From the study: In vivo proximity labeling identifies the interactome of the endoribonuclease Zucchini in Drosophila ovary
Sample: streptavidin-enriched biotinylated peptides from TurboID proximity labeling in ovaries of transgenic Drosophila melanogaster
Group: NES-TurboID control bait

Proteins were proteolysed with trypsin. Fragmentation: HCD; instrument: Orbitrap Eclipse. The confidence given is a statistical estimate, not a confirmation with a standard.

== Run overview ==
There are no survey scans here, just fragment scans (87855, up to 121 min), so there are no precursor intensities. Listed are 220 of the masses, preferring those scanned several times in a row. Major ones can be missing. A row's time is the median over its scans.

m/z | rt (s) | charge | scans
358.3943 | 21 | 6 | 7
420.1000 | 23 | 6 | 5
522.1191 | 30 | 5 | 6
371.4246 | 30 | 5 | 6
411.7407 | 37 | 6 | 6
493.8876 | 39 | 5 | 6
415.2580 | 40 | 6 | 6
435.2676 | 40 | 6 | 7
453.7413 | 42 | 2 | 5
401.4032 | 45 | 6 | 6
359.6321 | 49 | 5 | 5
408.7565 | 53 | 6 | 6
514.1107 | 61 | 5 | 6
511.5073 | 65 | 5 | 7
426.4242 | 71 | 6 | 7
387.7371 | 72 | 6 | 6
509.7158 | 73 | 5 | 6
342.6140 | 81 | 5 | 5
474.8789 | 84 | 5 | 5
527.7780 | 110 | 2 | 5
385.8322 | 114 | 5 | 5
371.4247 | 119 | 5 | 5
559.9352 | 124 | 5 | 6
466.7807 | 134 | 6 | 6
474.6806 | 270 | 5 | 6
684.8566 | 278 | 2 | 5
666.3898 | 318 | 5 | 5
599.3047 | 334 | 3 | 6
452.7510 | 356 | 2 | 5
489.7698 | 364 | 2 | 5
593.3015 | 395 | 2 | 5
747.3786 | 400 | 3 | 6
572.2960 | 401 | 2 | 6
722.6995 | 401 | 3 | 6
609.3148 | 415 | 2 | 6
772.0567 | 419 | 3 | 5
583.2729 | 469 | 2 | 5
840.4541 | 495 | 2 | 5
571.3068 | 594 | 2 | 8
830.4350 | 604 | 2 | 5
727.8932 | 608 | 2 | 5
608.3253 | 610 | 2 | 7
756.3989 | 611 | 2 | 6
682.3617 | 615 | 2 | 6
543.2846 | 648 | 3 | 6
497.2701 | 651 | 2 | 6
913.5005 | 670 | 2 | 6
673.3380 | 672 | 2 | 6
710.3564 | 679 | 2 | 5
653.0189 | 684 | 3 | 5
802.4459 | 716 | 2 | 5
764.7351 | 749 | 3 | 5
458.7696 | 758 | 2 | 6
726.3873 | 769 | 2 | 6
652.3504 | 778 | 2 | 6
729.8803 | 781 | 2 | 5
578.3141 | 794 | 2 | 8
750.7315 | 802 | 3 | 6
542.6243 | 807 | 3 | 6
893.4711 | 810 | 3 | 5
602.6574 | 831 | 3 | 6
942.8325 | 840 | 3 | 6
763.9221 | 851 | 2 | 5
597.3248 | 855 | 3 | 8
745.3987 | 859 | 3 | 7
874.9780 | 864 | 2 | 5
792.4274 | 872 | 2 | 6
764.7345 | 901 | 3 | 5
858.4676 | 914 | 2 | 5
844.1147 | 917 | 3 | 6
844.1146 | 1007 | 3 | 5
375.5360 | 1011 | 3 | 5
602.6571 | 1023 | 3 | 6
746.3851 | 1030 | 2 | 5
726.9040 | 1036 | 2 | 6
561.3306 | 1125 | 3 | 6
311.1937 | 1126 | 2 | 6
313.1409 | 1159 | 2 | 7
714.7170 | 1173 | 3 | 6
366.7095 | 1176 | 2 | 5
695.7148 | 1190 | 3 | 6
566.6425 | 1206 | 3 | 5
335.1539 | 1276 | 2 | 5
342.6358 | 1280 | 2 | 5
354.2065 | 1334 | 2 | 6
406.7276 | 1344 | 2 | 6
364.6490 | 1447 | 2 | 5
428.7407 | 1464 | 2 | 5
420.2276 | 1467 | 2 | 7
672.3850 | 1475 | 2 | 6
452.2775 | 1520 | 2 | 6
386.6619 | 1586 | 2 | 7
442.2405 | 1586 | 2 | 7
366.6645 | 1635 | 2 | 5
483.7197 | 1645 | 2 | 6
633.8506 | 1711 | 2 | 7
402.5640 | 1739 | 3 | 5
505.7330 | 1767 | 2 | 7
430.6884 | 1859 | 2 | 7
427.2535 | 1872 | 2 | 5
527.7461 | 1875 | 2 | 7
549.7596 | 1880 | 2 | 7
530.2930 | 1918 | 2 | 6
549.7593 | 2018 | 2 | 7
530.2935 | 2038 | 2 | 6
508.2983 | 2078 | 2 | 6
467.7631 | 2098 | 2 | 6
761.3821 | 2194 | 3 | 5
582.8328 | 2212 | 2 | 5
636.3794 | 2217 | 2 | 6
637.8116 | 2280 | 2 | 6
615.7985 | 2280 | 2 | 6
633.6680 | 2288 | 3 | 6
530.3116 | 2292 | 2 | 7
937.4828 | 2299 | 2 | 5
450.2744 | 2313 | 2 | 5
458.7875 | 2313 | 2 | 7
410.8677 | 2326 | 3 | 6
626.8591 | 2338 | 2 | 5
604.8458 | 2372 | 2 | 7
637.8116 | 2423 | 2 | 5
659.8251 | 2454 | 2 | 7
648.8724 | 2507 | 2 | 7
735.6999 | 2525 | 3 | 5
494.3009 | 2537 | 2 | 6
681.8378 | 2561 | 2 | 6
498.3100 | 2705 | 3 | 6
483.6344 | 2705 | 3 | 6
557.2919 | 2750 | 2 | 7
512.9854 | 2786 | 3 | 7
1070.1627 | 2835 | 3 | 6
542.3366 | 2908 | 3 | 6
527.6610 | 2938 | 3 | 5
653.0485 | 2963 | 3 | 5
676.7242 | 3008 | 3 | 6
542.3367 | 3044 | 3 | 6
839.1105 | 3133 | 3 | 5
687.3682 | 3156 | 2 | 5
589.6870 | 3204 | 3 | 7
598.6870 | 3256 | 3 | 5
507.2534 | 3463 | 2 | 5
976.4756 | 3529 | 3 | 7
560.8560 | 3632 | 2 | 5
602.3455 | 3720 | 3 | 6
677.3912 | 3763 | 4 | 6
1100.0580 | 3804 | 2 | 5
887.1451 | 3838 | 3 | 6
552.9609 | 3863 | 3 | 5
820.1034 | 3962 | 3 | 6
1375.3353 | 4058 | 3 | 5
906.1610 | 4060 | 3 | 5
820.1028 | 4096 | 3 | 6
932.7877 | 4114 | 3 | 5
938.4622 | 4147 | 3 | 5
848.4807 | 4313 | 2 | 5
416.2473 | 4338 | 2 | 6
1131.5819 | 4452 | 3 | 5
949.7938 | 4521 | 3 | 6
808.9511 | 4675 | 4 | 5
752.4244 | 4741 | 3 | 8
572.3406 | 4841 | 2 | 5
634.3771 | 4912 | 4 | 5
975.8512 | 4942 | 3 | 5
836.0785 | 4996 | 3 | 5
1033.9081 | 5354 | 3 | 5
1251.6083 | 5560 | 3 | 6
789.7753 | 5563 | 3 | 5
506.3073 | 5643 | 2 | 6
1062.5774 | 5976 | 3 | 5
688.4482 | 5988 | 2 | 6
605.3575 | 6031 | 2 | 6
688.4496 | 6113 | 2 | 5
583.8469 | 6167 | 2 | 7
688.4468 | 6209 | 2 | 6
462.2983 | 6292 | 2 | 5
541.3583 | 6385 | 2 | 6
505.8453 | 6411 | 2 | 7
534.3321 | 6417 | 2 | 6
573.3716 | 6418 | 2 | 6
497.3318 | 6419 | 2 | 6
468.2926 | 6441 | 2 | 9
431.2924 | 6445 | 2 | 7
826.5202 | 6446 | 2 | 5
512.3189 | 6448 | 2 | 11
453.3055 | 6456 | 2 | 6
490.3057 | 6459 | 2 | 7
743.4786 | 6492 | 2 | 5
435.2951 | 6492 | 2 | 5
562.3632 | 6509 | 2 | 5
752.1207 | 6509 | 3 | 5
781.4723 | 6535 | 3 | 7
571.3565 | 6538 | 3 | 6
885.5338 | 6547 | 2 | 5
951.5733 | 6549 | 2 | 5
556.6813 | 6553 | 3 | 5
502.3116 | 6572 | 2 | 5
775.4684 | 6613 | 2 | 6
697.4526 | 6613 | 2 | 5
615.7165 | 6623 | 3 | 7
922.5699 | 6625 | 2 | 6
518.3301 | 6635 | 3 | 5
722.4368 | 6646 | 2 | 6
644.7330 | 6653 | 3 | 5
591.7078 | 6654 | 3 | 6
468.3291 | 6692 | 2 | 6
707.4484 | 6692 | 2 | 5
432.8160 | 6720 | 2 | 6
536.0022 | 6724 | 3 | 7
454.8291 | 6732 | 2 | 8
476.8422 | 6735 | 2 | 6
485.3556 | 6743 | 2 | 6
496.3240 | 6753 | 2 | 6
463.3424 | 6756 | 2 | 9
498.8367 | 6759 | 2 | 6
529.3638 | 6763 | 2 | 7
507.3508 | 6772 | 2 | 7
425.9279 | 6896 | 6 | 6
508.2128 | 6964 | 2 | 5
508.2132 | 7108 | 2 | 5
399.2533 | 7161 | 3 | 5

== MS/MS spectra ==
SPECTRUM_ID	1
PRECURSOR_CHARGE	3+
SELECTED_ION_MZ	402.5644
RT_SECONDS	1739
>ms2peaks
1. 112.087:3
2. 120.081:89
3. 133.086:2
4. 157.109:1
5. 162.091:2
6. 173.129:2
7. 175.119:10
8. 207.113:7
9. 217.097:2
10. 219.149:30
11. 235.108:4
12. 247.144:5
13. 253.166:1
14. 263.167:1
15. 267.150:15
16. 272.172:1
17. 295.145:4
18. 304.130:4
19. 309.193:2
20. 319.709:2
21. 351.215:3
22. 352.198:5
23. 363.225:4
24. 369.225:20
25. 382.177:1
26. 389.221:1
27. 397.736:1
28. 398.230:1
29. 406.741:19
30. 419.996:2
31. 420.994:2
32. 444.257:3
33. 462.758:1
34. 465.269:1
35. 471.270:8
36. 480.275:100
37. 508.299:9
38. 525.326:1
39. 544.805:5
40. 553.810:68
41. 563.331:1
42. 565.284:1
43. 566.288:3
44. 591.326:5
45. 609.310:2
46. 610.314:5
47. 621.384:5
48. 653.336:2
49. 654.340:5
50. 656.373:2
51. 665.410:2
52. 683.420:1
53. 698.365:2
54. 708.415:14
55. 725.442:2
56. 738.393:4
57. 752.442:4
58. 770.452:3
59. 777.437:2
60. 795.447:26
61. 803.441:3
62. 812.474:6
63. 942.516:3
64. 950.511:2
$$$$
Interpreted peaks:
y1: 175.119
y2: 272.172
y3: 369.225
y4: 525.326
y4++: 263.167
y5++: 319.709
y6: 725.442
y6++: 363.225
y7: 812.474
y7++: 406.741
y8++: 480.275
y9++: 553.810
b2: 247.144
y1-H2O: 157.109
y3-H2O: 351.215
y3-NH3: 352.198
y4-NH3: 508.299
y5-NH3: 621.384
y6-NH3: 708.415
y7-NH3: 795.447
y7-H2O++: 397.736
y7-NH3++: 398.230
y8-NH3: 942.516
y8-H2O++: 471.270
y9-H2O++: 544.805
a2: 219.149
FS-CO internal: 207.113
FS-H2O internal: 217.097
FS internal: 235.108
FF-CO internal: 267.150
FF internal: 295.145
FFS internal: 382.177
SSIR internal: 444.257
R-NH3 immonium: 112.087
F immonium: 120.081
Best candidate: VFFSSIRPPR
Probability correct: 0.99

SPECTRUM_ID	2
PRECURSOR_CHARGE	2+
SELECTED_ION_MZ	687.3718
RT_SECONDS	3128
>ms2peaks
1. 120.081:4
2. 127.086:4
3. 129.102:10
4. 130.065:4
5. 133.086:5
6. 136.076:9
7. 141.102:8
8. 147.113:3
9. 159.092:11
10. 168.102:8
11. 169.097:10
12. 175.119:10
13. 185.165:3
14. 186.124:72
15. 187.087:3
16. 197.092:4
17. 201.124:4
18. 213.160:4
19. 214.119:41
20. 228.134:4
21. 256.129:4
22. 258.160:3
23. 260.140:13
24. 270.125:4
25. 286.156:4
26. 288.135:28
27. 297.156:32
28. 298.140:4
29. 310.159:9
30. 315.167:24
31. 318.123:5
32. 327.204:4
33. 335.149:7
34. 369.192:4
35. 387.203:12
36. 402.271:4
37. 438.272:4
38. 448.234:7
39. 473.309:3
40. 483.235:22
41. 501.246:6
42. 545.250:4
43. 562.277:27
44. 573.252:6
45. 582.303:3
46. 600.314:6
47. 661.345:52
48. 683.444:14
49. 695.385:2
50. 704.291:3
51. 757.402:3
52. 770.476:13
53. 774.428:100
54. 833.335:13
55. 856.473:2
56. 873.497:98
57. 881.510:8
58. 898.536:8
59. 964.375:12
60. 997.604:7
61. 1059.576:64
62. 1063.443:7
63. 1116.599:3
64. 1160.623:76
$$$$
Interpreted peaks:
y1: 175.119
y2: 335.149
y3: 448.234
y4: 562.277
y5: 661.345
y6: 774.428
y7: 873.497
y8: 1059.576
y9: 1160.623
b2: 214.119
b3: 315.167
b4: 501.246
b5: 600.314
y2-NH3: 318.123
y4-NH3: 545.250
y6-NH3: 757.402
y7-NH3: 856.473
b2-NH3: 197.092
b3-H2O: 297.156
b3-NH3: 298.140
b4-H2O: 483.235
b5-H2O: 582.303
b6-H2O: 695.385
a2: 186.124
VI-CO internal: 185.165
VT internal: 201.124
VI internal: 213.160
NL internal: 228.134
WV-CO internal: 258.160
TW-CO internal: 260.140
TW-H2O internal: 270.125
WV internal: 286.156
TW internal: 288.135
IVN internal: 327.204
VTW-H2O internal: 369.192
VTW internal: 387.203
W immonium: 159.092
Best candidate: NVTWVIVNLC(+57.02)R
Probability correct: 0.99

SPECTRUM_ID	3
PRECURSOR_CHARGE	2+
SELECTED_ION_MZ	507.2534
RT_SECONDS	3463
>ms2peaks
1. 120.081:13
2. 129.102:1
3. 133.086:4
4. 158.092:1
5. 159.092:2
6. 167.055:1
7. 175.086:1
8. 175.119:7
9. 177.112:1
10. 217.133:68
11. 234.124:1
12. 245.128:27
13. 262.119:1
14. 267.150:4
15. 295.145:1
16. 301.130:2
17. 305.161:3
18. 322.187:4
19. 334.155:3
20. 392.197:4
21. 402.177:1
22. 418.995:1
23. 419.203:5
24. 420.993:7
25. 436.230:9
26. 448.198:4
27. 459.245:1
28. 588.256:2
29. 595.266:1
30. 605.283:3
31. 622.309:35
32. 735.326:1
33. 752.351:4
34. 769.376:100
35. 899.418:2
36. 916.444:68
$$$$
Interpreted peaks:
y1: 175.119
y2: 322.187
y3: 436.230
y4: 622.309
y5: 769.376
y6: 916.444
b2: 245.128
b3: 392.197
y1-NH3: 158.092
y2-NH3: 305.161
y3-NH3: 419.203
y4-NH3: 605.283
y5-NH3: 752.351
y6-NH3: 899.418
a2: 217.133
NF-CO internal: 234.124
NF internal: 262.119
FF-CO internal: 267.150
FF internal: 295.145
WN internal: 301.130
FW internal: 334.155
FWN internal: 448.198
FFWN internal: 595.266
F immonium: 120.081
W immonium: 159.092
Best candidate: PFFWNFR
Probability correct: 0.99

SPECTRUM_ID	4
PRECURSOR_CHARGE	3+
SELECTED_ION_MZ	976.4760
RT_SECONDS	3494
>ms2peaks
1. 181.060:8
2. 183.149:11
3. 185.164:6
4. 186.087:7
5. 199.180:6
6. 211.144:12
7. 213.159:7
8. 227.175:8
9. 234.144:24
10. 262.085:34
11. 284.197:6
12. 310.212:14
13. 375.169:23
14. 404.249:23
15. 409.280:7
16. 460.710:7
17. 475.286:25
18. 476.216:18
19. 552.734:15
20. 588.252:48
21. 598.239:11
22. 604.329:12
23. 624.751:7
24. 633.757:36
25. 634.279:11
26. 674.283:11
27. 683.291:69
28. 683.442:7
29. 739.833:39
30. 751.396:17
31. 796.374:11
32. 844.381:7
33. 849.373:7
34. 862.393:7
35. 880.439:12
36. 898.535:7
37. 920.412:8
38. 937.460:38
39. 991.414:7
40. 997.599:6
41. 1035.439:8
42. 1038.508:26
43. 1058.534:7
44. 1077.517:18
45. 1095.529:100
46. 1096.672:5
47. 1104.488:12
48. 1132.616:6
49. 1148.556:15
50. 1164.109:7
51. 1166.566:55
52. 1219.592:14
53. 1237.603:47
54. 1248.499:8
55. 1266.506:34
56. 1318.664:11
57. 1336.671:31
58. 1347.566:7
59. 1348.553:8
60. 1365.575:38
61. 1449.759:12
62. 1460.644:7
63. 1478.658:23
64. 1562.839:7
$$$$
Interpreted peaks:
y2: 234.144
y4: 404.249
y5: 475.286
y6: 604.329
y7: 751.396
y8: 880.439
y9: 937.460
y10: 1038.508
y11: 1095.529
y12: 1166.566
y13: 1237.603
y14: 1336.671
y15: 1449.759
y16: 1562.839
b2: 262.085
b3: 375.169
b4: 476.216
b6: 634.279
b8: 849.373
b9: 920.412
b10: 1035.439
b12: 1266.506
b13: 1365.575
b14: 1478.658
y11-H2O: 1077.517
y12-H2O: 1148.556
y13-H2O: 1219.592
y14-H2O: 1318.664
b12-H2O: 1248.499
b13-H2O: 1347.566
b13-NH3: 1348.553
b14-H2O: 1460.644
VL-CO internal: 185.164
LI-CO internal: 199.180
VL internal: 213.159
LI internal: 227.175
AVL internal: 284.197
Best candidate: NM(+15.99)ITGTSQADC(+57.02)AVLIVAAGTGEFEAGISK
Probability correct: 0.99

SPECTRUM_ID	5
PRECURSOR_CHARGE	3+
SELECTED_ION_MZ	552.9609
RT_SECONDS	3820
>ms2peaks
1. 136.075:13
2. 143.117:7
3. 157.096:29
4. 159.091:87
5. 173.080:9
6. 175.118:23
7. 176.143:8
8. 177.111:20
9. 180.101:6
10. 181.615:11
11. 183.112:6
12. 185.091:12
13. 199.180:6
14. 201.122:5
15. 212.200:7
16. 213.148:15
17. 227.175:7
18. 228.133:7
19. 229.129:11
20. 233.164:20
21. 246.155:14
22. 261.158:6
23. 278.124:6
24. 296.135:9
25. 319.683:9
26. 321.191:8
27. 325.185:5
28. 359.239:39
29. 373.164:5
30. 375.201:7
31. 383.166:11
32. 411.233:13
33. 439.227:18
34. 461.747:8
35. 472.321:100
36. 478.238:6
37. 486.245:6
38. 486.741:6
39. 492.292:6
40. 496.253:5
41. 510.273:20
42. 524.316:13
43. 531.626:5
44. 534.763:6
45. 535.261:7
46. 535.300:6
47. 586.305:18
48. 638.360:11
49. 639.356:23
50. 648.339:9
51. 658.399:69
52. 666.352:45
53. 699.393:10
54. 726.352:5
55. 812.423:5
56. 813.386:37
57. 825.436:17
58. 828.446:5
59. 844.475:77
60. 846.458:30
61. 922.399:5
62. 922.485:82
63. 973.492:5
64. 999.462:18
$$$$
Interpreted peaks:
y1: 175.118
y2: 246.155
y3: 359.239
y4: 472.321
y5: 658.399
y6: 844.475
b3: 296.135
b4: 383.166
b5: 496.253
b7: 666.352
b8: 813.386
b9: 999.462
y2-NH3: 229.129
y5-NH3++: 321.191
b3-H2O: 278.124
b5-H2O: 478.238
b6-H2O: 535.261
b7-H2O: 648.339
a7: 638.360
precursor-CH4SO+++: 531.626
SI-H2O internal: 183.112
LL-CO internal: 199.180
SI internal: 201.122
LL internal: 227.175
WW internal: 373.164
WWL internal: 486.245
W immonium: 159.091
Best candidate: SAHSIGLM(+15.99)WWLLAR
Probability correct: 0.99

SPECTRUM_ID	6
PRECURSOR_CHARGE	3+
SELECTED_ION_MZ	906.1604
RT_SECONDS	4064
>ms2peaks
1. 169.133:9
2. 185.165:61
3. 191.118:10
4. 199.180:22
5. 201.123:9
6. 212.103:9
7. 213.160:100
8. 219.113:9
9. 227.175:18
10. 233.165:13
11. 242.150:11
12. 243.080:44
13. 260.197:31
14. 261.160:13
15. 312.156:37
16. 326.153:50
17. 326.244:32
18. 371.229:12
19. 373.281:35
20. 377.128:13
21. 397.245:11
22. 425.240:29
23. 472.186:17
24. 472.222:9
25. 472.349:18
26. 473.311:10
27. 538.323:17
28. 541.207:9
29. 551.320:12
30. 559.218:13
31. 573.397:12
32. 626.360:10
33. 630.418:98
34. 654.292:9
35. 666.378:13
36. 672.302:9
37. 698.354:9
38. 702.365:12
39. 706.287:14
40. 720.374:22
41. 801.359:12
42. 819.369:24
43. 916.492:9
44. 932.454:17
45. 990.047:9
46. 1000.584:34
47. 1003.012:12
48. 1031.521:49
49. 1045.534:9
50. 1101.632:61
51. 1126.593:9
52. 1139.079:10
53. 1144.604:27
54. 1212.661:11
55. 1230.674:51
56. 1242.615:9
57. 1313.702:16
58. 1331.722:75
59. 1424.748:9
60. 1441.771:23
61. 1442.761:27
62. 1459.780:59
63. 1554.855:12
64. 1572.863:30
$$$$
Interpreted peaks:
y2: 260.197
b2: 227.175
a2: 199.180
Best candidate: LLLTEQALGVLSNMKVYDQQPDLK
Probability correct: 0.60
Lower-ranked matches: something unlisted (prob. 0.40)

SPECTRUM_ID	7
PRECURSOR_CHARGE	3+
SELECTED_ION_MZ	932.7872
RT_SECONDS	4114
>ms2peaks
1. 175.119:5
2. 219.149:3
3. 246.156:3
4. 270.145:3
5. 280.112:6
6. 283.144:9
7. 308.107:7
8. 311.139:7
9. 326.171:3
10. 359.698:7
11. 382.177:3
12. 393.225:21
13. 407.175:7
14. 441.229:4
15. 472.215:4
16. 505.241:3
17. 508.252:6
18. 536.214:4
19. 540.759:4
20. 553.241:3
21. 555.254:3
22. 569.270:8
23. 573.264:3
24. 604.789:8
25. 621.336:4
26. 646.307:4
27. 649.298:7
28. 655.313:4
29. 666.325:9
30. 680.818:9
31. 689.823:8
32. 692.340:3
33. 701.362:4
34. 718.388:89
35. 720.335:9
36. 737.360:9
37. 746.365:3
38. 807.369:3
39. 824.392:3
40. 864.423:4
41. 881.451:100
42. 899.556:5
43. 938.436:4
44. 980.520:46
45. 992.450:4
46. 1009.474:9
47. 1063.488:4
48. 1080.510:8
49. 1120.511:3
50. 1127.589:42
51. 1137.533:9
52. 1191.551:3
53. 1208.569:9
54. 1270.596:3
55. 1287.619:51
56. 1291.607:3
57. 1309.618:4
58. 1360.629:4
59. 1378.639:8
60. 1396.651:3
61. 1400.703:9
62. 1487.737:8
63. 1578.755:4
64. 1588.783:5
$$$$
Interpreted peaks:
y1: 175.119
y2: 246.156
y3: 393.225
y4: 508.252
y5: 621.336
y6: 718.388
y6++: 359.698
y7: 881.451
y7++: 441.229
y8: 980.520
y9: 1127.589
y10: 1287.619
y11: 1400.703
y12: 1487.737
y13: 1588.783
b2: 311.139
b3: 382.177
b5: 553.241
b6: 666.325
b7: 737.360
b8: 824.392
b10: 938.436
b11: 1009.474
b12: 1080.510
b13: 1137.533
b14: 1208.569
b15: 1309.618
b16: 1396.651
y6-NH3: 701.362
y7-NH3: 864.423
y10-NH3: 1270.596
y11-NH3++: 692.340
b5-NH3: 536.214
b6-NH3: 649.298
b7-NH3: 720.335
b8-NH3: 807.369
b11-NH3: 992.450
b12-NH3: 1063.488
b13-NH3: 1120.511
b14-NH3: 1191.551
b15-H2O: 1291.607
b16-H2O: 1378.639
a2: 283.144
C(+57.02)F-CO internal: 280.112
C(+57.02)F internal: 308.107
PLD internal: 326.171
C(+57.02)FV internal: 407.175
Best candidate: YFAGNLASGGAAGATSLC(+57.02)FVYPLDFAR
Probability correct: 0.99

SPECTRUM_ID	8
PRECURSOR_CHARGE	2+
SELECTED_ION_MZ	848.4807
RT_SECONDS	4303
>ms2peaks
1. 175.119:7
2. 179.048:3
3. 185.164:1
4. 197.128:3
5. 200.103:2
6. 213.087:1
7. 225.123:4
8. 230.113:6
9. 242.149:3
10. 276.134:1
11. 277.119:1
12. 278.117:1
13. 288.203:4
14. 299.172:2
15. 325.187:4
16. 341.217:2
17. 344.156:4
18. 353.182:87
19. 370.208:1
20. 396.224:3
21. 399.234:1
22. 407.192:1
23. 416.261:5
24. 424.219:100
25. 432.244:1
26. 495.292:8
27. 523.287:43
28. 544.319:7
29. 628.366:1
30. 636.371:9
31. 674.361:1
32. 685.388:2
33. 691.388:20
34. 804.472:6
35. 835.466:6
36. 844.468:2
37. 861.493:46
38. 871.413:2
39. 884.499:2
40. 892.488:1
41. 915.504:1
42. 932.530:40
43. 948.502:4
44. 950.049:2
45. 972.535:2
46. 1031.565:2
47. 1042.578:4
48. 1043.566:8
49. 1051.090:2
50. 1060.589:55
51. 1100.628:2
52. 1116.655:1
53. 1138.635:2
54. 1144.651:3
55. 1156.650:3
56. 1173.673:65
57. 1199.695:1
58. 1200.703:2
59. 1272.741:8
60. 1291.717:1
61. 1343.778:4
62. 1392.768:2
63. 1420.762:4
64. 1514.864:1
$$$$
Interpreted peaks:
y1: 175.119
y2: 288.203
y3: 416.261
y4: 544.319
y5: 691.388
y6: 804.472
y7: 861.493
y8: 932.530
y9: 1060.589
y10: 1173.673
y11: 1272.741
y12: 1343.778
b2: 225.123
b3: 353.182
b4: 424.219
b5: 523.287
b6: 636.371
b8: 835.466
b9: 892.488
y3-NH3: 399.234
y5-NH3: 674.361
y7-NH3: 844.468
y8-NH3: 915.504
y9-NH3: 1043.566
y10-NH3: 1156.650
y11-NH3++: 628.366
b4-NH3: 407.192
a2: 197.128
a3: 325.187
a4: 396.224
a5: 495.292
QA internal: 200.103
IQ internal: 242.149
FQ internal: 276.134
QAV internal: 299.172
VIQ internal: 341.217
QQL internal: 370.208
Best candidate: (-17.03)-QIQAVIQAGIFQQLR
Probability correct: 0.99
Likely interfering peptide: TQNVMAALSISNIVKSSLGPVGLDK, charge 3, m/z 848.14; its peaks: b2 230.113, b3 344.156, y4 432.244, y7 685.388, y10 972.535, y11 1100.628, y12 1199.695

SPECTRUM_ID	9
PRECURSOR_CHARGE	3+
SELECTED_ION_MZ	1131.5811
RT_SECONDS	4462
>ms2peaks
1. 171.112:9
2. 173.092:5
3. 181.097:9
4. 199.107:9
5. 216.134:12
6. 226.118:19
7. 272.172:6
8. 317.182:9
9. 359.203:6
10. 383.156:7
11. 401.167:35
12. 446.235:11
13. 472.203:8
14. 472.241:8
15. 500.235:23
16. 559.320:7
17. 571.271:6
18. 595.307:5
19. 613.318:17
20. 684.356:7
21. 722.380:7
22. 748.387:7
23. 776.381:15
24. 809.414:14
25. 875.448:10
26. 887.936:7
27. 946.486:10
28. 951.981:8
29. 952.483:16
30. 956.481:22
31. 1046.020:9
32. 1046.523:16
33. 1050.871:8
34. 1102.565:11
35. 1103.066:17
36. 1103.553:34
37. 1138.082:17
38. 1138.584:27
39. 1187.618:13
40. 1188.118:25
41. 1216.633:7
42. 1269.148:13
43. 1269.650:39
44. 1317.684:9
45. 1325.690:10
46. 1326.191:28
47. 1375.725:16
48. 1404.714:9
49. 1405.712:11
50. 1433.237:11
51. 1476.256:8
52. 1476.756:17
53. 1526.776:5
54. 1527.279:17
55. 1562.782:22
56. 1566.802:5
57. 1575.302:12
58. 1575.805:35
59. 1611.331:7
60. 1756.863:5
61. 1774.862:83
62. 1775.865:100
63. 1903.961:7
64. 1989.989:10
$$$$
Interpreted peaks:
y2: 272.172
y3: 359.203
y4: 446.235
y5: 559.320
y6: 722.380
y7: 809.414
y8: 956.481
y9: 1103.553
y10: 1216.633
y11: 1317.684
y12: 1404.714
y14: 1562.782
y16: 1774.862
y16++: 887.936
y17++: 951.981
y18: 1989.989
y19++: 1046.020
y20++: 1102.565
y21++: 1138.082
y22++: 1187.618
y23++: 1269.148
y24++: 1325.690
y27++: 1476.256
y28++: 1526.776
y29++: 1575.302
b2: 173.092
y16-H2O: 1756.863
y29-NH3++: 1566.802
b3-H2O: 226.118
a3: 216.134
VA internal: 171.112
PT-H2O internal: 181.097
PT internal: 199.107
TSK internal: 317.182
PTSD internal: 401.167
PTSDV internal: 500.235
PTSDVL internal: 613.318
y17++ isotope: 952.483
y19++ isotope: 1046.523
y20++ isotope: 1103.066
y21++ isotope: 1138.584
y22++ isotope: 1188.118
y24++ isotope: 1326.191
y12 isotope: 1405.712
y27++ isotope: 1476.756
y28++ isotope: 1527.279
y29++ isotope: 1575.805
y16 isotope: 1775.865
Best candidate: ATAPTSDVLYVALTSKPDGTSTLFFSYLSSPR
Probability correct: 0.99

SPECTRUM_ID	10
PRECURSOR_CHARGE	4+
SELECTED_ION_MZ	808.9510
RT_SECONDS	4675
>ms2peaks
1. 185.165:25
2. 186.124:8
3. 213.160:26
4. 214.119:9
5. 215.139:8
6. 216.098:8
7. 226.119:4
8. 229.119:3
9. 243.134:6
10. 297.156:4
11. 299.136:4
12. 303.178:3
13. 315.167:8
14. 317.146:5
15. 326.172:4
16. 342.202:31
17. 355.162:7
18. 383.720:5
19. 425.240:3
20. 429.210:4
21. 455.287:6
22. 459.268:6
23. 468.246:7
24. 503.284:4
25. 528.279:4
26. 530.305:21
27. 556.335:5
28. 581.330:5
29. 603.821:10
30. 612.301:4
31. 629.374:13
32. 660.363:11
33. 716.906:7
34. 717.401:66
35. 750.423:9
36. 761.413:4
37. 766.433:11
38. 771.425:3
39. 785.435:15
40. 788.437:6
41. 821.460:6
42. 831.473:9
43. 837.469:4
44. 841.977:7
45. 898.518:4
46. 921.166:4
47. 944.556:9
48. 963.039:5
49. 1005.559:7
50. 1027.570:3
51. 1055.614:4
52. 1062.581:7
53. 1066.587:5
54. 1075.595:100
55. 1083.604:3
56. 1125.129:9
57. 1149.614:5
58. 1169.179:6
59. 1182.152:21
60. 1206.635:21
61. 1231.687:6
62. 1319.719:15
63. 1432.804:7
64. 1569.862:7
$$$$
Interpreted peaks:
y3: 303.178
y5: 459.268
y6: 530.305
y7: 629.374
y8: 766.433
y8++: 383.720
y9: 837.469
y11: 1005.559
y11++: 503.284
y12: 1062.581
y13: 1149.614
y14: 1206.635
y14++: 603.821
y15: 1319.719
y15++: 660.363
y16: 1432.804
y16++: 716.906
y17: 1569.862
y17++: 785.435
y18++: 841.977
y19++: 898.518
y20++: 963.039
y22++: 1075.595
y22+++: 717.401
y23++: 1125.129
y23+++: 750.423
y24++: 1182.152
y24+++: 788.437
y25++: 1231.687
y25+++: 821.460
b2: 213.160
b3: 342.202
b4: 455.287
b5: 556.335
b7: 771.425
b10: 1083.604
b10-NH3: 1066.587
a2: 185.165
a10: 1055.614
VN-CO internal: 186.124
VN internal: 214.119
LT internal: 215.139
TN internal: 216.098
PQ internal: 226.119
VE internal: 229.119
EL internal: 243.134
GPAA internal: 297.156
GSGP internal: 299.136
NTV internal: 315.167
TNT internal: 317.146
PQE internal: 355.162
NTVN internal: 429.210
PQEI internal: 468.246
PQEII internal: 581.330
Best candidate: LVELTNTVNVPQEIIHLIGSGPAAHVAGVAGR
Probability correct: 0.99

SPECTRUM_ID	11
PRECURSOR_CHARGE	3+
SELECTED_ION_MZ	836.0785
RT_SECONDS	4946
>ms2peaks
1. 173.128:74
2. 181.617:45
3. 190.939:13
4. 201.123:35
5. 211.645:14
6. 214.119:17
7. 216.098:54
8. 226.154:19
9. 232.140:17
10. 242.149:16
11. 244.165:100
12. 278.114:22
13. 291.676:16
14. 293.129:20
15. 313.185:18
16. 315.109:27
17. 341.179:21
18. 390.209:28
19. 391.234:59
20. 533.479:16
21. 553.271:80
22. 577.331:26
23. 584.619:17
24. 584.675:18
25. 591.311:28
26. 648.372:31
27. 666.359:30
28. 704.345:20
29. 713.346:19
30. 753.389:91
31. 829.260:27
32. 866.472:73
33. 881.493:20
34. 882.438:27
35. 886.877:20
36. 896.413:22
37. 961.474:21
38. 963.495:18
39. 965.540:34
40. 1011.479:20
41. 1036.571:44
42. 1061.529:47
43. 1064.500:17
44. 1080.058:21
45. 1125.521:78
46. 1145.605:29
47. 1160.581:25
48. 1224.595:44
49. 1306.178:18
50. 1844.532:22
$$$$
Interpreted peaks:
y2: 244.165
y3: 391.234
y5: 577.331
y6: 648.372
y8: 882.438
y9: 1011.479
y10: 1125.521
y11: 1224.595
b2: 201.123
b5: 591.311
b8: 896.413
y2-H2O: 226.154
y10-CH4SO: 1061.529
b6-H2O: 704.345
a2: 173.128
VVN internal: 313.185
Best candidate: SIYNLMSSLSSVVNESM(+15.99)ASVFPK
Probability correct: 0.99

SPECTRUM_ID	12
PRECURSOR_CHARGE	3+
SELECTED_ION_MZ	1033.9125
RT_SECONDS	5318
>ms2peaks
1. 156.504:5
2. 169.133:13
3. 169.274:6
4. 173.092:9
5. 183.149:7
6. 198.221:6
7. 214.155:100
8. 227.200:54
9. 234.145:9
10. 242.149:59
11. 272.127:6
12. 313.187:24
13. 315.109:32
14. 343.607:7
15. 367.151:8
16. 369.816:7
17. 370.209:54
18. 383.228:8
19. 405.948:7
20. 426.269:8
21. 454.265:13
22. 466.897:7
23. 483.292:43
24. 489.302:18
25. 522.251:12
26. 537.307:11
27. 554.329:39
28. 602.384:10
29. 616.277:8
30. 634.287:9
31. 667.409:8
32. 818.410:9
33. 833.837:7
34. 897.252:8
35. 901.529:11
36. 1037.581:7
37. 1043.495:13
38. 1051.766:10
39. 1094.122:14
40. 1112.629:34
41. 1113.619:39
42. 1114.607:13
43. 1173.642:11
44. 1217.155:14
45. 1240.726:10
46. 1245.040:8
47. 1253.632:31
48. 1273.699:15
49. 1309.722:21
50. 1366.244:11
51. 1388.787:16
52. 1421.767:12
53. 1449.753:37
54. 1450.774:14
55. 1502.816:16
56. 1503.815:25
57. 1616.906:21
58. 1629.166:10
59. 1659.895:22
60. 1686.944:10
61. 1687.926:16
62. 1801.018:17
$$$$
Interpreted peaks:
y2: 234.145
y5: 489.302
y6: 602.384
y9: 901.529
y11: 1112.629
y12: 1240.726
y14: 1502.816
y16: 1686.944
y22++: 1173.642
y23++: 1217.155
y24++: 1273.699
b2: 242.149
b3: 370.209
b4: 483.292
b5: 554.329
b6: 667.409
b5-NH3: 537.307
a2: 214.155
QLA internal: 313.187
IQLA internal: 426.269
y14 isotope: 1503.815
Best candidate: (+57.02)-AIQLAISC(+57.02)LSSVLAIDFKPNGIEIGVVSK
Probability correct: 0.75
Lower-ranked matches: something unlisted (prob. 0.25)

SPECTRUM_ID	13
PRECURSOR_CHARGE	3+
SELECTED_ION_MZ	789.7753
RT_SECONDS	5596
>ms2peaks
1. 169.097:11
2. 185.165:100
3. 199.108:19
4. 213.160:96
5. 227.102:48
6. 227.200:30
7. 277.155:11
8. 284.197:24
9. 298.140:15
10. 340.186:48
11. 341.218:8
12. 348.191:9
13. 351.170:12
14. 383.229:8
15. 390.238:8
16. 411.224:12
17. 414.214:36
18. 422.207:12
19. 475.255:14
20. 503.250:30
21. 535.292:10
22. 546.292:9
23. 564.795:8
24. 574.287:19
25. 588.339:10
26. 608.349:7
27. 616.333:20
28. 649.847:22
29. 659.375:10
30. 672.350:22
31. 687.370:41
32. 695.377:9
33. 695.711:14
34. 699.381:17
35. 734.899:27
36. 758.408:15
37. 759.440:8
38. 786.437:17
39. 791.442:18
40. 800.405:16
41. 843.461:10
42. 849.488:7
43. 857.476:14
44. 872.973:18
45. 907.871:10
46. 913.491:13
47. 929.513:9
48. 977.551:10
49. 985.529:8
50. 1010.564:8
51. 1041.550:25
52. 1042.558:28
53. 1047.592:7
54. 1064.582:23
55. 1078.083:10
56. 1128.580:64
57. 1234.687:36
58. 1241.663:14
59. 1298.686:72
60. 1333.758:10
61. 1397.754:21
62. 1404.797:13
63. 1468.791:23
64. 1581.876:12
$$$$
Interpreted peaks:
y3: 351.170
y4: 422.207
y5: 535.292
y6: 672.350
y7: 800.405
y8: 913.491
y10: 1041.550
y11: 1128.580
y11++: 564.795
y12: 1241.663
y13: 1298.686
y13++: 649.847
y14: 1397.754
y14++: 699.381
y15: 1468.791
y15++: 734.899
y16: 1581.876
y16++: 791.442
y17++: 872.973
y18++: 929.513
y20++: 1042.558
y20+++: 695.377
y21++: 1078.083
b2: 213.160
b3: 284.197
b7: 786.437
y6-CH4SO: 608.349
y8-CH4SO: 849.488
y10-CH4SO: 977.551
y11-CH4SO: 1064.582
y13-CH4SO: 1234.687
y14-CH4SO: 1333.758
y15-CH4SO: 1404.797
y16-CH4SO++: 759.440
y19-NH3++: 985.529
y20-CH4SO++: 1010.564
a2: 185.165
AP internal: 169.097
PE-CO internal: 199.108
PE internal: 227.102
LY internal: 277.155
APE internal: 298.140
PEL internal: 340.186
IAVG internal: 341.218
YIA internal: 348.191
LYI internal: 390.238
APEL internal: 411.224
PELY internal: 503.250
PELYI internal: 616.333
PELYIA internal: 687.370
y20+++ isotope: 695.711
Best candidate: IVAPELYIAVGISGAIQHLAGM(+15.99)K
Probability correct: 0.99

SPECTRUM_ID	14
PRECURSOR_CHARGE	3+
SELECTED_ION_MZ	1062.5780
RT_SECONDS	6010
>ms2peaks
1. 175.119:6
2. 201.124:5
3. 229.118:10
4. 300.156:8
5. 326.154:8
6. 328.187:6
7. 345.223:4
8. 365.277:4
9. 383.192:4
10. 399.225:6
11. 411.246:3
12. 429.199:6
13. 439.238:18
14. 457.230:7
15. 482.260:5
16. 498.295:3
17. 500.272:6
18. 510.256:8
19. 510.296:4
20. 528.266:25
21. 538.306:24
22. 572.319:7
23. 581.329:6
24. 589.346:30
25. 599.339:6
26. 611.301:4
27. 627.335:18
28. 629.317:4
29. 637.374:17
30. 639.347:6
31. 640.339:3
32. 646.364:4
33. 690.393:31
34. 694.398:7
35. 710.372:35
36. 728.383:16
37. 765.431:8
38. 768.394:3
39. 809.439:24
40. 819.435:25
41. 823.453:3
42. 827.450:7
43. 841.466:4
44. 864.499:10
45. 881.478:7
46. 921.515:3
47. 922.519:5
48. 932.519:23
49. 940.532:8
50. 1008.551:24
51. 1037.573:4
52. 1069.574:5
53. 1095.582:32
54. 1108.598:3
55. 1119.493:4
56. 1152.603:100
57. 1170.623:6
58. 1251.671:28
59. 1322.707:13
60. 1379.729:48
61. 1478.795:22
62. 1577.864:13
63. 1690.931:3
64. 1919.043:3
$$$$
Interpreted peaks:
y1: 175.119
y3: 345.223
y5: 589.346
y6: 690.393
y7: 819.435
y8: 932.519
y9: 1095.582
y10: 1152.603
y11: 1251.671
y12: 1322.707
y13: 1379.729
y14: 1478.795
y15: 1577.864
y18: 1919.043
y19++: 1008.551
b2: 229.118
b3: 328.187
b4: 457.230
b5: 528.266
b6: 627.335
b7: 728.383
b8: 827.450
b9: 940.532
b10: 1069.574
b11: 1170.623
y5-NH3: 572.319
b5-H2O: 510.256
b7-H2O: 710.372
b8-H2O: 809.439
b9-H2O: 922.519
a2: 201.124
a5: 500.272
a6: 599.339
VEA internal: 300.156
PPM internal: 326.154
VVEA internal: 399.225
PPMI internal: 439.238
PPMIV internal: 538.306
PPMIVV internal: 637.374
Best candidate: EVVEAVTVLETPPMIVVGAVGYIETPFGLR
Probability correct: 0.99

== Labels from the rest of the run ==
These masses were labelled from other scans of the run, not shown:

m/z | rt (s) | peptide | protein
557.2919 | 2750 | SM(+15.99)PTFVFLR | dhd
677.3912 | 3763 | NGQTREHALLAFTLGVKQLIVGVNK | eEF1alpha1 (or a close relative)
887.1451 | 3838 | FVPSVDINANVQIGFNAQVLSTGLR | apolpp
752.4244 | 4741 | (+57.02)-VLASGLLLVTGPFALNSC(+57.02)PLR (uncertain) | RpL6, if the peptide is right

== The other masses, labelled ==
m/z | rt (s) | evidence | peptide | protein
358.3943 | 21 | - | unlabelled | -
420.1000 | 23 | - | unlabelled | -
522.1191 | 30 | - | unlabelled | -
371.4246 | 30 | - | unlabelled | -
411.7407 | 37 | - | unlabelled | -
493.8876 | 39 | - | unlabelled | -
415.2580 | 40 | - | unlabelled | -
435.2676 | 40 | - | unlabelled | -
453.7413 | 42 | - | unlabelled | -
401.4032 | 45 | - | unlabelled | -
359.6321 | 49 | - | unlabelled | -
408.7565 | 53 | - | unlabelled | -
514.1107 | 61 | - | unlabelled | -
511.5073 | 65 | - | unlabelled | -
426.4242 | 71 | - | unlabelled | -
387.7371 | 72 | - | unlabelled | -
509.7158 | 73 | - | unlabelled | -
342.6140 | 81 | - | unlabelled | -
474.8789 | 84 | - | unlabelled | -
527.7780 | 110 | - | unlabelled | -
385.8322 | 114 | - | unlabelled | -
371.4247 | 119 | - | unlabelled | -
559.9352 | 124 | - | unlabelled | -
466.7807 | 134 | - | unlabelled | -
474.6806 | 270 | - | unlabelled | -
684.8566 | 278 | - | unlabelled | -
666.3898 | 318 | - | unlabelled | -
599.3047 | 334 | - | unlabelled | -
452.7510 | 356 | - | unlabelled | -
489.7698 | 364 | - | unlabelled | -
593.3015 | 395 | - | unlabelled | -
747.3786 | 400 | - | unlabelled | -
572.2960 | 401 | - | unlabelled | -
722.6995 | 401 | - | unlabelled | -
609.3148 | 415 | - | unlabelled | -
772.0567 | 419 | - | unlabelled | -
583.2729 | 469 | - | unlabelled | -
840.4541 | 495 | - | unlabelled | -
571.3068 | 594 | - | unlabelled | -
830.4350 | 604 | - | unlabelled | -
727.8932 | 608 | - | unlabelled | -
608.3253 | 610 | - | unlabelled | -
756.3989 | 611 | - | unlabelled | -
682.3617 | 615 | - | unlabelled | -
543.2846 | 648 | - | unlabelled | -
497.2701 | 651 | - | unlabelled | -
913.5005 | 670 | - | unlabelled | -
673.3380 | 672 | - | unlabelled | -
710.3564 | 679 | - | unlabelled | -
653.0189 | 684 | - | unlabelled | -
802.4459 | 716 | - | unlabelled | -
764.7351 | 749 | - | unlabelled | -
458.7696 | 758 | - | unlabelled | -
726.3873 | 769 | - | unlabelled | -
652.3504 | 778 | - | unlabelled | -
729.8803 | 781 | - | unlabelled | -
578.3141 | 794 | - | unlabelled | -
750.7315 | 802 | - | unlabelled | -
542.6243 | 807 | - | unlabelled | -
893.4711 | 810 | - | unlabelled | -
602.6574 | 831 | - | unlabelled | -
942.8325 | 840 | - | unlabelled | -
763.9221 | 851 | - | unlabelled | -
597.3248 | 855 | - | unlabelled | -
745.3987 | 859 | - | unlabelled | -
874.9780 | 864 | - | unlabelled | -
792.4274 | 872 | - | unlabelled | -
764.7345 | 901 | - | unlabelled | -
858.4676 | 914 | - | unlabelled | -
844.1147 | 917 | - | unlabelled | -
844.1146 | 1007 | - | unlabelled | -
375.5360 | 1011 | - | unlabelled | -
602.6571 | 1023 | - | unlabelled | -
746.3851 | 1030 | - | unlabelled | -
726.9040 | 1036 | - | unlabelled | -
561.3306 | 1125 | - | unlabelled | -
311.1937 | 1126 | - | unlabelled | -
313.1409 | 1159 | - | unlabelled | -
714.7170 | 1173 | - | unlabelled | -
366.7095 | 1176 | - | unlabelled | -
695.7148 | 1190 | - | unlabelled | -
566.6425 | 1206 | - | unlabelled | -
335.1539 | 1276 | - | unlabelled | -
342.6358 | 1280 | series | probably an ethoxylated polymer, one of a series 44.026 Da apart in neutral mass | -
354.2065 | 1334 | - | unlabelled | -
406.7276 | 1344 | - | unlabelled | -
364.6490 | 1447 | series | probably an ethoxylated polymer, one of a series 44.026 Da apart in neutral mass | -
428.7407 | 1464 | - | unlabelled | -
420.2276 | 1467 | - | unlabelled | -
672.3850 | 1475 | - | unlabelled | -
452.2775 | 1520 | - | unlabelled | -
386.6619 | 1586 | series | probably an ethoxylated polymer, one of a series 44.026 Da apart in neutral mass | -
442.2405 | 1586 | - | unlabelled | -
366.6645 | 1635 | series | probably an ethoxylated polymer, one of a series 44.026 Da apart in neutral mass | -
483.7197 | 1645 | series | probably an ethoxylated polymer, one of a series 44.026 Da apart in neutral mass | -
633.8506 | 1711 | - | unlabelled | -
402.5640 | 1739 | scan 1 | VFFSSIRPPR | Tudor-SN
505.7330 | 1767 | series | probably an ethoxylated polymer, one of a series 44.026 Da apart in neutral mass | -
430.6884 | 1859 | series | probably an ethoxylated polymer, one of a series 44.026 Da apart in neutral mass | -
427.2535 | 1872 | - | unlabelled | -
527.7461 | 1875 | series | probably an ethoxylated polymer, one of a series 44.026 Da apart in neutral mass | -
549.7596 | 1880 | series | probably an ethoxylated polymer, one of a series 44.026 Da apart in neutral mass | -
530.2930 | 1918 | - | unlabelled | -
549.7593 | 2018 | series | probably an ethoxylated polymer, one of a series 44.026 Da apart in neutral mass | -
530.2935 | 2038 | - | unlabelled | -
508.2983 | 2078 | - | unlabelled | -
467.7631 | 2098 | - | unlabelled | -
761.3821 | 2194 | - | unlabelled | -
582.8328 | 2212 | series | probably an ethoxylated polymer, one of a series 44.026 Da apart in neutral mass | -
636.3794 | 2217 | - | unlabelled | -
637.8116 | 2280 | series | probably an ethoxylated polymer, one of a series 44.026 Da apart in neutral mass | -
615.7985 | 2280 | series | probably an ethoxylated polymer, one of a series 44.026 Da apart in neutral mass | -
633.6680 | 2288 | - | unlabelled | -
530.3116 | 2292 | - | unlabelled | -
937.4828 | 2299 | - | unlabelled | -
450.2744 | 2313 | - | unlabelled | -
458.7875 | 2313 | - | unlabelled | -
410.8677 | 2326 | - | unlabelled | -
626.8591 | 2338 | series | probably an ethoxylated polymer, one of a series 44.026 Da apart in neutral mass | -
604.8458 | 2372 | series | probably an ethoxylated polymer, one of a series 44.026 Da apart in neutral mass | -
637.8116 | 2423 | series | probably an ethoxylated polymer, one of a series 44.026 Da apart in neutral mass | -
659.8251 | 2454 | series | probably an ethoxylated polymer, one of a series 44.026 Da apart in neutral mass | -
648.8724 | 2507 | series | probably an ethoxylated polymer, one of a series 44.026 Da apart in neutral mass | -
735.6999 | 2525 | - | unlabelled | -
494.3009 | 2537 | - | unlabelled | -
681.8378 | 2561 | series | probably an ethoxylated polymer, one of a series 44.026 Da apart in neutral mass | -
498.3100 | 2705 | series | probably an ethoxylated polymer, one of a series 44.026 Da apart in neutral mass | -
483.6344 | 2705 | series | probably an ethoxylated polymer, one of a series 44.026 Da apart in neutral mass | -
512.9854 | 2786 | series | probably an ethoxylated polymer, one of a series 44.026 Da apart in neutral mass | -
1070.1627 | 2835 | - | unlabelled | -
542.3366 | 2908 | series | probably an ethoxylated polymer, one of a series 44.026 Da apart in neutral mass | -
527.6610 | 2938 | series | probably an ethoxylated polymer, one of a series 44.026 Da apart in neutral mass | -
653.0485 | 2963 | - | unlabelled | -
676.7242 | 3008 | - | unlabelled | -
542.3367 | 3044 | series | probably an ethoxylated polymer, one of a series 44.026 Da apart in neutral mass | -
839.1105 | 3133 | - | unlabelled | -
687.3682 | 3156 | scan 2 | NVTWVIVNLC(+57.02)R | Kap-alpha3
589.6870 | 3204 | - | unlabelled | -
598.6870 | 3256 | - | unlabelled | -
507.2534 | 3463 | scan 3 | PFFWNFR | Wdfy2
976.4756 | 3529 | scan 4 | NM(+15.99)ITGTSQADC(+57.02)AVLIVAAGTGEFEAGISK | eEF1alpha1 (or a close relative)
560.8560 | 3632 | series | probably an ethoxylated polymer, one of a series 44.026 Da apart in neutral mass | -
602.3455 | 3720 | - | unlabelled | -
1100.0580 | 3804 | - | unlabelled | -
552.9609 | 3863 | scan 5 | SAHSIGLM(+15.99)WWLLAR | sta
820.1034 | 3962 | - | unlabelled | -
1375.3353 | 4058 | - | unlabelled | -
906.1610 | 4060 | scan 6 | LLLTEQALGVLSNMKVYDQQPDLK (uncertain) | Nup205, if the peptide is right
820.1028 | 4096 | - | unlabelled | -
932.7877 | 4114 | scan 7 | YFAGNLASGGAAGATSLC(+57.02)FVYPLDFAR | sesB
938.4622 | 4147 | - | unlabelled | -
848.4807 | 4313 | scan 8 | (-17.03)-QIQAVIQAGIFQQLR | Pen
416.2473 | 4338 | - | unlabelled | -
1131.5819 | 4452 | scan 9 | ATAPTSDVLYVALTSKPDGTSTLFFSYLSSPR | yellow-g-RA
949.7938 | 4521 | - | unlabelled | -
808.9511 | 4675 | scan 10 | LVELTNTVNVPQEIIHLIGSGPAAHVAGVAGR | Yp2
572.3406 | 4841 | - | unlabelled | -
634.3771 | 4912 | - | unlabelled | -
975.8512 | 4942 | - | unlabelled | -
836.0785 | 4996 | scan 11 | SIYNLMSSLSSVVNESM(+15.99)ASVFPK | FI03275p (B5RIL6)
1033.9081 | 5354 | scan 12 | (+57.02)-AIQLAISC(+57.02)LSSVLAIDFKPNGIEIGVVSK (uncertain) | Prosalpha1, if the peptide is right
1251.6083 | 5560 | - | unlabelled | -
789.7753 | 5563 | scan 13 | IVAPELYIAVGISGAIQHLAGM(+15.99)K | wal
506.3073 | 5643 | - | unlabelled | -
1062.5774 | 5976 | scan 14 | EVVEAVTVLETPPMIVVGAVGYIETPFGLR | RpL3
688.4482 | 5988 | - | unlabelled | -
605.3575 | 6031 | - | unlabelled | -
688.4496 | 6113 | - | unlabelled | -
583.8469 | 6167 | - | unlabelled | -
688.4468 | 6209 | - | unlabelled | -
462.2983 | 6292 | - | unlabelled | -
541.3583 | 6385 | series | probably an ethoxylated polymer, one of a series 44.026 Da apart in neutral mass | -
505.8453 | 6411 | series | probably an ethoxylated polymer, one of a series 44.026 Da apart in neutral mass | -
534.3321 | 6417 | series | probably an ethoxylated polymer, one of a series 44.026 Da apart in neutral mass | -
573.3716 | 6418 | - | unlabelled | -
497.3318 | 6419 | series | probably an ethoxylated polymer, one of a series 44.026 Da apart in neutral mass | -
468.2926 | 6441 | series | probably an ethoxylated polymer, one of a series 44.026 Da apart in neutral mass | -
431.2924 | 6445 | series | probably an ethoxylated polymer, one of a series 44.026 Da apart in neutral mass | -
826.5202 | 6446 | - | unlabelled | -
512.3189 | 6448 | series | probably an ethoxylated polymer, one of a series 44.026 Da apart in neutral mass | -
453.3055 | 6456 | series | probably an ethoxylated polymer, one of a series 44.026 Da apart in neutral mass | -
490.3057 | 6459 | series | probably an ethoxylated polymer, one of a series 44.026 Da apart in neutral mass | -
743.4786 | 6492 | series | probably an ethoxylated polymer, one of a series 44.026 Da apart in neutral mass | -
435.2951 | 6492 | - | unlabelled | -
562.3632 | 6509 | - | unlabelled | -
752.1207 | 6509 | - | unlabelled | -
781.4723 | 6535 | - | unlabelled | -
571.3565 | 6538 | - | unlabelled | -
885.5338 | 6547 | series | probably an ethoxylated polymer, one of a series 44.026 Da apart in neutral mass | -
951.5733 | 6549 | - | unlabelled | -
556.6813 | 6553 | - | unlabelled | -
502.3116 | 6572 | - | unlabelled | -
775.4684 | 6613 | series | probably an ethoxylated polymer, one of a series 44.026 Da apart in neutral mass | -
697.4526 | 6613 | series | probably an ethoxylated polymer, one of a series 44.026 Da apart in neutral mass | -
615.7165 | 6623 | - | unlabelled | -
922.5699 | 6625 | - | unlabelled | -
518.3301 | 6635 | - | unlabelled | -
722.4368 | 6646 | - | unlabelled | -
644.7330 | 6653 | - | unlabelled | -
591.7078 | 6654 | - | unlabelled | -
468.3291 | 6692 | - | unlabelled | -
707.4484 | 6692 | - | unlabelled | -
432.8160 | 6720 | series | probably an ethoxylated polymer, one of a series 44.026 Da apart in neutral mass | -
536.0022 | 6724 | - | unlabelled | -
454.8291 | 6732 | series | probably an ethoxylated polymer, one of a series 44.026 Da apart in neutral mass | -
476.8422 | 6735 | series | probably an ethoxylated polymer, one of a series 44.026 Da apart in neutral mass | -
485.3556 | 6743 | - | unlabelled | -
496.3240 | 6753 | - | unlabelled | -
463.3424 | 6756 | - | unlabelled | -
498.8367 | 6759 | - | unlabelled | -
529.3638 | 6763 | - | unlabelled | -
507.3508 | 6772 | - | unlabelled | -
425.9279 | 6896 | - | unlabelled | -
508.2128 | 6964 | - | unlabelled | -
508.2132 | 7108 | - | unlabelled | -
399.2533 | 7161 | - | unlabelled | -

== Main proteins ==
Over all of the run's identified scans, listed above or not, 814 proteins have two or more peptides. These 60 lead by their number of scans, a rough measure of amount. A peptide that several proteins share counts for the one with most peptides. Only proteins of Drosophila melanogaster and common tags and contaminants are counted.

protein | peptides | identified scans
Elongation factor 1-alpha 1 (eEF1alpha1, P08736) | 41 | 231
ADP,ATP carrier protein (sesB, Q26365) | 50 | 205
Vitellogenin-3 (Yp3, P06607) | 44 | 147
Eukaryotic translation elongation factor 2 (eEF2, P13060) | 41 | 86
Actin-5C (Act5C, P10987) | 20 | 85
Apolipophorins (apolpp, Q9V496) | 34 | 77
ATP-dependent RNA helicase me31b (me31B, P23128) | 32 | 74
Large ribosomal subunit protein uL10 (RpLP0, P19889) | 22 | 73
Elongation factor 1-gamma (eEF1gamma, Q9NJH0) | 27 | 69
Eukaryotic initiation factor 4A (eIF4A, Q02748) | 24 | 69
Small ribosomal subunit protein uS3 (RpS3, Q06559) | 34 | 68
Glyceraldehyde-3-phosphate dehydrogenase 2 (Gapdh2, P07487) | 30 | 67
T-complex protein 1 subunit theta (CCT8, Q7K3J0) | 14 | 67
transketolase (Tkt, Q9VHN7) | 33 | 64
Tubulin alpha-3 chain (alphaTub84D, P06605) (or a close relative) | 24 | 64
Alcohol dehydrogenase (Adh, P00334) | 16 | 60
Small ribosomal subunit protein eS6 (RpS6, P29327) | 10 | 59
Staphylococcal nuclease domain-containing protein 1 (Tudor-SN, Q9W0S7) | 27 | 56
LD30155p (lost, Q9VN21) | 19 | 55
Streptavidin (P22629, Streptomyces avidinii), a common contaminant | 31 | 54
Large ribosomal subunit protein eL6 (RpL6, Q9V9W3) | 14 | 54
E1 ubiquitin-activating enzyme (Uba1, Q8T0L3) | 10 | 53
Fatty acid synthase (FASN1, B7Z001) | 25 | 52
Small ribosomal subunit protein eS4 (RpS4, P41042) | 22 | 52
Vitellogenin-2 (Yp2, P02844) | 26 | 51
GH01576p (msk, Q86NK4) | 18 | 51
Large ribosomal subunit protein uL4 (RpL4, P09180) | 22 | 50
Large ribosomal subunit protein uL1 (RpL10Ab, Q9VTP4) | 20 | 50
T-complex protein 1 subunit alpha (CCT1, P12613) | 20 | 50
DSec61alpha (Sec61alpha, Q8STG9) | 15 | 49
Proteasome subunit alpha type-6 (Prosalpha1, Q9XZJ4) | 11 | 49
Tubulin beta-1 chain (betaTub56D, Q24560) | 20 | 47
Small ribosomal subunit protein uS2 (sta, P38979) | 13 | 47
ATP synthase subunit alpha, mitochondrial (blw, P35381) | 22 | 46
Phosphate carrier protein, mitochondrial (Mpcp2, Q0E8E8) | 21 | 46
ATP synthase subunit beta, mitochondrial (ATPsynbeta, Q05825) | 16 | 45
Large ribosomal subunit protein eL18 (RpL18, Q9VS34) | 15 | 44
Histone H4 (His4, P84040) | 14 | 44
Vitellogenin-1 (Yp1, P02843) | 21 | 43
Small ribosomal subunit protein uS5 (RpS2, P31009) | 21 | 42
Small ribosomal subunit protein eS1 (RpS3A, P55830) | 21 | 42
Large ribosomal subunit protein uL30 (RpL7, P32100) | 18 | 41
FI03275p (CG32164-RA, B5RIL6) | 15 | 41
Small ribosomal subunit protein uS4 (RpS9, P55935) | 23 | 40
Probable 26S proteasome non-ATPase regulatory subunit 3 (Rpn3, P25161) | 16 | 40
Large ribosomal subunit protein P2 (RpLP2, P05389) | 8 | 39
ATP synthase subunit gamma, mitochondrial (ATPsyngamma, O01666) | 15 | 38
Large ribosomal subunit protein uL3 (RpL3, O16797) | 14 | 38
Chorion protein S19 (Cp19, P07186) | 19 | 37
Phosphoserine aminotransferase (Psat, Q9VAN0) | 9 | 37
Clathrin heavy chain (Chc, P29742) | 16 | 34
Heat shock 70 kDa protein cognate 4 (Hsc70-4, P11147) | 21 | 33
Large ribosomal subunit protein eL8 (RpL7A, P46223) | 14 | 33
MIP17260p (Prip, D3DMU9) | 4 | 33
Neb-cGP, isoform A (Neb-cGP, Q9W2U8) | 3 | 33
Glutathione S-transferase D1 (GstD1, P20432) | 16 | 32
Heat shock protein 83 (Hsp83, P02828) | 19 | 31
Prohibitin (Phb2, A8DYI6) | 19 | 31
Exportin-2 (Cse1, Q9XZU1) | 18 | 31
Eukaryotic translation initiation factor 2 subunit 3 (eIF2gamma, Q24208) | 18 | 30